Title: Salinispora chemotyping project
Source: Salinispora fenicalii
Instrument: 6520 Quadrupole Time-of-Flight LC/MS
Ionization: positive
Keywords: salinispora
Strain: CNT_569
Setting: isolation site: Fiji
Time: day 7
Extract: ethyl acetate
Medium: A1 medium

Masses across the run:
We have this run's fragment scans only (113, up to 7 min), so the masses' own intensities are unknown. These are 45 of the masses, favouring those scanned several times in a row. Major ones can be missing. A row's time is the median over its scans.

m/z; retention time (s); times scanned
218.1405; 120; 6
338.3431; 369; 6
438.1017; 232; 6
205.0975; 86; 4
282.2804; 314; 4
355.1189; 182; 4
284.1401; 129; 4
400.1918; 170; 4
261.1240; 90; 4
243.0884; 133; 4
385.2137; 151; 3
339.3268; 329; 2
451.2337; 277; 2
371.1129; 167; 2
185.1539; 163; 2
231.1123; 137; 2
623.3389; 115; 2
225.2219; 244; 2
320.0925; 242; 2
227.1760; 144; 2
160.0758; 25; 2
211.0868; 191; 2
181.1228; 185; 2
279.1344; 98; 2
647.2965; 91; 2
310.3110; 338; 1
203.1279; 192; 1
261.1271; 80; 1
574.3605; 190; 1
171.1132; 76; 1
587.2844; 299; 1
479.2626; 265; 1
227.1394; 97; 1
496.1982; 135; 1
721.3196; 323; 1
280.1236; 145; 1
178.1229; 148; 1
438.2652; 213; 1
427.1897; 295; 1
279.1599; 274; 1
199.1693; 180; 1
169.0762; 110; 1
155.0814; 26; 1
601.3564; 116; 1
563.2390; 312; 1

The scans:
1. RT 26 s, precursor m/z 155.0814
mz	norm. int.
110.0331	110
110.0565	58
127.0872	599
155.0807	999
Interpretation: Likely formula C7H10N2O2 ([M+H]+, ion C7H11N2O2+).
Annotated peaks:
- 155.0807 C7H11N2O2+ (precursor)
- 127.0872 C6H11N2O+ (CO lost)
Ranked candidates for C7H10N2O2 [M+H]+:
- 3-amino-6-(oxiran-2-ylidene)piperidin-2-one, NC1CCC(=C2CO2)NC1=O: 0.26
- 3-propylidenepiperazine-2,5-dione, CCC=C1NC(=O)CNC1=O: 0.04
- other: 0.70

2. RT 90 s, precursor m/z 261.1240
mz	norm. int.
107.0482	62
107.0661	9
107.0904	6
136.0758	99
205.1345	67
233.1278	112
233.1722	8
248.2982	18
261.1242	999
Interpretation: [M+H]+ of C14H16N2O3: cyclo(tyrosyl-prolyl), O=C1NC(Cc2ccc(O)cc2)C(=O)N2CCCC12, or an isomer much like it.
Annotated peaks:
- 261.1242 C14H17N2O3+ (precursor)
- 233.1278 C13H17N2O2+ (CO lost)
- 205.1345 C12H17N2O+ (C2O2 lost)
- 136.0758 C8H10NO+ (C6H7NO2 lost)
- 107.0482 C7H7O+ (C7H10N2O2 lost)

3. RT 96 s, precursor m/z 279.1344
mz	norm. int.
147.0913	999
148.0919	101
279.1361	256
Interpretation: [M+H]+ of C14H18N2O4, probably alpha-ribazole, Cc1cc2ncn(C3OC(CO)C(O)C3O)c2cc1C.
Annotated peaks:
- 279.1361 C14H19N2O4+ (precursor)
- 147.0913 C9H11N2+ from *n1cnc2cc(C)c(C)cc21
Ranked candidates for C14H18N2O4 [M+H]+:
- alpha-ribazole, Cc1cc2ncn(C3OC(CO)C(O)C3O)c2cc1C: 0.81
- other: 0.19

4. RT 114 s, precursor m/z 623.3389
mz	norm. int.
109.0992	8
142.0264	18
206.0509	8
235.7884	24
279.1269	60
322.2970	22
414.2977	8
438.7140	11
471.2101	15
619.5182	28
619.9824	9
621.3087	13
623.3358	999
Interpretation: Tentatively deferrioxamine E, O=C1CCC(O)=NCCCCCN(O)C(=O)CCC(O)=NCCCCCN(O)C(=O)CCC(O)=NCCCCCN1O or a related isomer (C27H48N6O9, [M+Na]+). This scan alone may not settle the call.
Annotated peaks:
- 623.3358 C27H48N6NaO9+ (precursor)
- 471.2101 C20H31N4O9+ (C7H17N2Na lost)
- 322.2970 C18H36N5+
- 279.1269 C7H20N4NaO6+
- 142.0264 C7H5NNaO+
Ranked candidates for C27H48N6O9 [M+Na]+:
- deferrioxamine E, O=C1CCC(O)=NCCCCCN(O)C(=O)CCC(O)=NCCCCCN(O)C(=O)CCC(O)=NCCCCCN1O: 0.24
- O=C1CCC(=O)N(O)CCCCCNC(=O)CCC(=O)N(O)CCCCCNC(=O)CC(O)C(=O)NCCCCCN1 (in silico): 0.03
- O=C1CCC(=O)NCC(O)CCCN(O)C(=O)CCC(=O)NCCCCCN(O)C(=O)CCC(=O)NCCCCCN1 (in silico): 0.03
- other: 0.70

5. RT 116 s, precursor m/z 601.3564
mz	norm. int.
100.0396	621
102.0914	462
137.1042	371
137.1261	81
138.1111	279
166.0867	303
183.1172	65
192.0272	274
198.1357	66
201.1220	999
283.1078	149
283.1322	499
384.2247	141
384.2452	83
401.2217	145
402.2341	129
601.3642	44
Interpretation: Elutes with scan 4, and together they fit one molecule, C27H48N6O9, as [M+Na]+ there and [M+H]+ here. deferrioxamine E, O=C1CCC(O)=NCCCCCN(O)C(=O)CCC(O)=NCCCCCN(O)C(=O)CCC(O)=NCCCCCN1O; C27H48N6O9, [M+H]+. No standard was run. Class: Macrolactams.
Annotated peaks:
- 402.2341 C17H32N5O6+ (C10H17NO3 lost)
- 401.2217 C14H33N4O9+
- 384.2452 C14H34N5O7+
- 283.1322 C18H19O3+
- 283.1078 C16H15N2O3+
- 201.1220 C9H17N2O3+
- 183.1172 C14H15+
- 166.0867 C9H12NO2+
- 102.0914 C5H12NO+
- 100.0396 C4H6NO2+
Ranked candidates for C27H48N6O9 [M+H]+:
- deferrioxamine E, O=C1CCC(O)=NCCCCCN(O)C(=O)CCC(O)=NCCCCCN(O)C(=O)CCC(O)=NCCCCCN1O: 0.91
- other: 0.09

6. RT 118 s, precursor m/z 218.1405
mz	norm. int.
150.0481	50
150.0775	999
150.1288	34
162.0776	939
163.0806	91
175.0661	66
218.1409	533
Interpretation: Likely formula C11H15N5 ([M+H]+, ion C11H16N5+).
Annotated peaks:
- 218.1409 C11H16N5+ (precursor)
- 162.0776 C7H8N5+ (C4H8 lost)
- 150.0775 C6H8N5+ (C5H8 lost)
Ranked candidates for C11H15N5 [M+H]+:
- 9-methyl-N-(3-methylbut-2-enyl)purin-6-amine, CC(C)=CCNc1ncnc2c1ncn2C: 0.38
- CC(C)=CCNc1ncnc2c1cnn2C: 0.17
- N-methyl-N-(3-methylbut-2-enyl)-7H-purin-6-amine, CC(C)=CCN(C)c1ncnc2nc[nH]c12: 0.04
- 7-methyl-N-(3-methylbut-2-enyl)purin-6-amine, CC(C)=CCNc1ncnc2ncn(C)c12: 0.03
- other: 0.38

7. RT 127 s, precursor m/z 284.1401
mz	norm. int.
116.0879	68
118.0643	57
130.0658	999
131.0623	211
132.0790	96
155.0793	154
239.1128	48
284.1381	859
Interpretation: [M+H]+, C16H17N3O2, O=C1NC(Cc2c[nH]c3ccccc23)C(=O)N2CCCC12, cyclo(L-Trp-L-Pro) [level 2].
Annotated peaks:
- 284.1381 C16H18N3O2+ (precursor)
- 130.0658 C9H8N+ indolylmethyl (quinolinium)
- 118.0643 C8H8N+ from *c1c[nH]c2ccccc12

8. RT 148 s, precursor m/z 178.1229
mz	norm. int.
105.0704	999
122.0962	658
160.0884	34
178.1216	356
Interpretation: [M+H]+ of C11H15NO, probably N-Phenethylpropionamide, CCC(=O)NCCc1ccccc1.
Annotated peaks:
- 178.1216 C11H16NO+ (precursor)
- 122.0962 C8H12N+ from *NCCc1ccccc1
- 105.0704 C8H9+ from *CCc1ccccc1
Ranked candidates for C11H15NO [M+H]+:
- N-Phenethylpropionamide, CCC(=O)NCCc1ccccc1: 0.76
- other: 0.24

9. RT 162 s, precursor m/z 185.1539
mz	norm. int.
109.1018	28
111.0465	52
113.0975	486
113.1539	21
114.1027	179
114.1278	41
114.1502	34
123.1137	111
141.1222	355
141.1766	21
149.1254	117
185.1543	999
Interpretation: Likely formula C11H20O2 ([M+H]+, ion C11H21O2+).

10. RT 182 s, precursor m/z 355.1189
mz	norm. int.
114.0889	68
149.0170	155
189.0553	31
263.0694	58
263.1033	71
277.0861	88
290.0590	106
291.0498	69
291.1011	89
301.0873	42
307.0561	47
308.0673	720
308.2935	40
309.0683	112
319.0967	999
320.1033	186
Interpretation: Likely formula C20H18O6 ([M+H]+, ion C20H19O6+).
Annotated peaks:
- 320.1033 C20H16O4+•
- 319.0967 C20H15O4+ (2 H2O lost)
- 308.0673 C18H12O5+•
- 301.0873 C20H13O3+ (3 H2O lost)
- 291.1011 C19H15O3+ (CH2O2 + H2O lost)
- 290.0590 C18H10O4+•
- 277.0861 C18H13O3+ (C2H6O3 lost)
- 263.0694 C17H11O3+ (C3H8O3 lost)

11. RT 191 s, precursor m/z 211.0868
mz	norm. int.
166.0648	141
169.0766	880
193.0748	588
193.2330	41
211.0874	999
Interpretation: [M+H]+ of C13H10N2O, probably 1-acetyl beta carboline, CC(=O)c1nccc2c1[nH]c1ccccc12.
Annotated peaks:
- 211.0874 C13H11N2O+ (precursor)
- 193.0748 C13H9N2+ (H2O lost)
- 169.0766 C11H9N2+ (C2H2O lost)
- 166.0648 C12H8N+ (CH3NO lost)
Ranked candidates for C13H10N2O [M+H]+:
- 1-acetyl beta carboline, CC(=O)c1nccc2c1[nH]c1ccccc12: 0.73
- 1-(9H-pyrido[3,4-b]indol-4-yl)ethanone, CC(=O)c1cncc2[nH]c3ccccc3c12: 0.05
- other: 0.22

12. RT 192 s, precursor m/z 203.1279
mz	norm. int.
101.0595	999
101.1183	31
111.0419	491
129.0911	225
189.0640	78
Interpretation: [M+H]+ of C10H18O4; best candidate, uncertain: Diethyl adipate, CCOC(=O)CCCCC(=O)OCC. Class: Fatty Acyls. This scan alone may not settle the call.
Annotated peaks:
- 129.0911 C7H13O2+ (C3H6O2 lost)
- 101.0595 C5H9O2+ (C5H10O2 lost)
Ranked candidates for C10H18O4 [M+H]+:
- Diethyl adipate, CCOC(=O)CCCCC(=O)OCC: 0.53
- other: 0.47

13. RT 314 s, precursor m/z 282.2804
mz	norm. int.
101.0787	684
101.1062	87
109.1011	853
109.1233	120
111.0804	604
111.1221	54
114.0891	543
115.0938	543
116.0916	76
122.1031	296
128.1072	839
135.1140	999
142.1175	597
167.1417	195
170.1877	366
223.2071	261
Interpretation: Likely formula C18H35NO ([M+H]+, ion C18H36NO+). Some main peaks are unassigned, so the spectrum may be mixed.

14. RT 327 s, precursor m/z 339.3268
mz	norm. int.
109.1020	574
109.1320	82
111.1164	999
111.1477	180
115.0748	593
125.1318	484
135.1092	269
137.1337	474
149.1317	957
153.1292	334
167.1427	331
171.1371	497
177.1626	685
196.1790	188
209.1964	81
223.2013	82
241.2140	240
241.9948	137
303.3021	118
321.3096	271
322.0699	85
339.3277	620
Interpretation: Likely the lipid FA 22:1 (C22H42O2, [M+H]+).
Annotated peaks:
- 339.3277 C22H43O2+ (precursor)
- 303.3021 C22H39+ (2 H2O lost)
- 241.2140 C15H29O2+ (C7H14 lost)
- 177.1626 C13H21+
- 171.1371 C10H19O2+ (C12H24 lost)
- 167.1427 C11H19O+ (C11H24O lost)
- 149.1317 C11H17+
- 125.1318 C9H17+
- 115.0748 C6H11O2+
- 111.1164 C8H15+
- 109.1020 C8H13+

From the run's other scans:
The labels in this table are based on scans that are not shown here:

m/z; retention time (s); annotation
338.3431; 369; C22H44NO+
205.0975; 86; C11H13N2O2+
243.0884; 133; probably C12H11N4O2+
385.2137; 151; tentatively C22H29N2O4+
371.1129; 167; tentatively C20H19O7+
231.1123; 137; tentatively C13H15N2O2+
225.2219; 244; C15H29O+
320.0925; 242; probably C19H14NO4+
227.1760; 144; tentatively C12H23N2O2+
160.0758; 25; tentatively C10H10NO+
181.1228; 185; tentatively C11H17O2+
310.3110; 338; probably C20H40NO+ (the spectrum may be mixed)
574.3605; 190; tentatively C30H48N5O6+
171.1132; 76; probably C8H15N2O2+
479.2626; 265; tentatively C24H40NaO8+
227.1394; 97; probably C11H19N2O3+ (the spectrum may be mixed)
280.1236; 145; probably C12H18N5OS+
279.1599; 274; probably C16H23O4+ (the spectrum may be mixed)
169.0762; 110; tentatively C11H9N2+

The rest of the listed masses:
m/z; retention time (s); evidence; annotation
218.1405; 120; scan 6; probably C11H15N5 [M+H]+
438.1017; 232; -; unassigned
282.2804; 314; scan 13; probably C18H35NO [M+H]+ (the spectrum may be mixed)
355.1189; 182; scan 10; probably C20H18O6 [M+H]+
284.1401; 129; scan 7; putatively cyclo(L-Trp-L-Pro), C16H17N3O2 [M+H]+
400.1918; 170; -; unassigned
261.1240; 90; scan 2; cyclo(tyrosyl-prolyl) or an isomer, C14H16N2O3 [M+H]+
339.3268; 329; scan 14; likely FA 22:1, C22H42O2 [M+H]+
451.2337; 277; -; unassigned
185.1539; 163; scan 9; probably C11H20O2 [M+H]+
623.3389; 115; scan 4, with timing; probably [M+Na]+ of the molecule that gives 601.3564 (deferrioxamine E)
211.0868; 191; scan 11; likely 1-acetyl beta carboline, C13H10N2O [M+H]+
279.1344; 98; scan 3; likely alpha-ribazole, C14H18N2O4 [M+H]+
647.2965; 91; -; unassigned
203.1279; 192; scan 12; tentatively Diethyl adipate, C10H18O4 [M+H]+, usually a lab contaminant
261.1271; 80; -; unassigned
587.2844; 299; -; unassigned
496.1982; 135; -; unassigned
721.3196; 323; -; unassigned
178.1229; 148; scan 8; likely N-Phenethylpropionamide, C11H15NO [M+H]+
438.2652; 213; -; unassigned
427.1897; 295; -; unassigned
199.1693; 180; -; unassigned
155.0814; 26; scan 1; probably C7H10N2O2 [M+H]+
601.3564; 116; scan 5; deferrioxamine E, C27H48N6O9 [M+H]+
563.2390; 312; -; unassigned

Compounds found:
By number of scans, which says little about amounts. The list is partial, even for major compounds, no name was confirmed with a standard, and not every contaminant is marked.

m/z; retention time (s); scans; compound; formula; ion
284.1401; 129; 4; putatively cyclo(L-Trp-L-Pro); C16H17N3O2; [M+H]+
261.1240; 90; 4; cyclo(tyrosyl-prolyl) or an isomer; C14H16N2O3; [M+H]+
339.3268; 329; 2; likely FA 22:1; C22H42O2; [M+H]+
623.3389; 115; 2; deferrioxamine E; C27H48N6O9; probably [M+Na]+
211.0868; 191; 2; likely 1-acetyl beta carboline; C13H10N2O; [M+H]+
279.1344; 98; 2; likely alpha-ribazole; C14H18N2O4; [M+H]+
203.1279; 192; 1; tentatively Diethyl adipate, usually a lab contaminant; C10H18O4; [M+H]+
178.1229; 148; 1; likely N-Phenethylpropionamide; C11H15NO; [M+H]+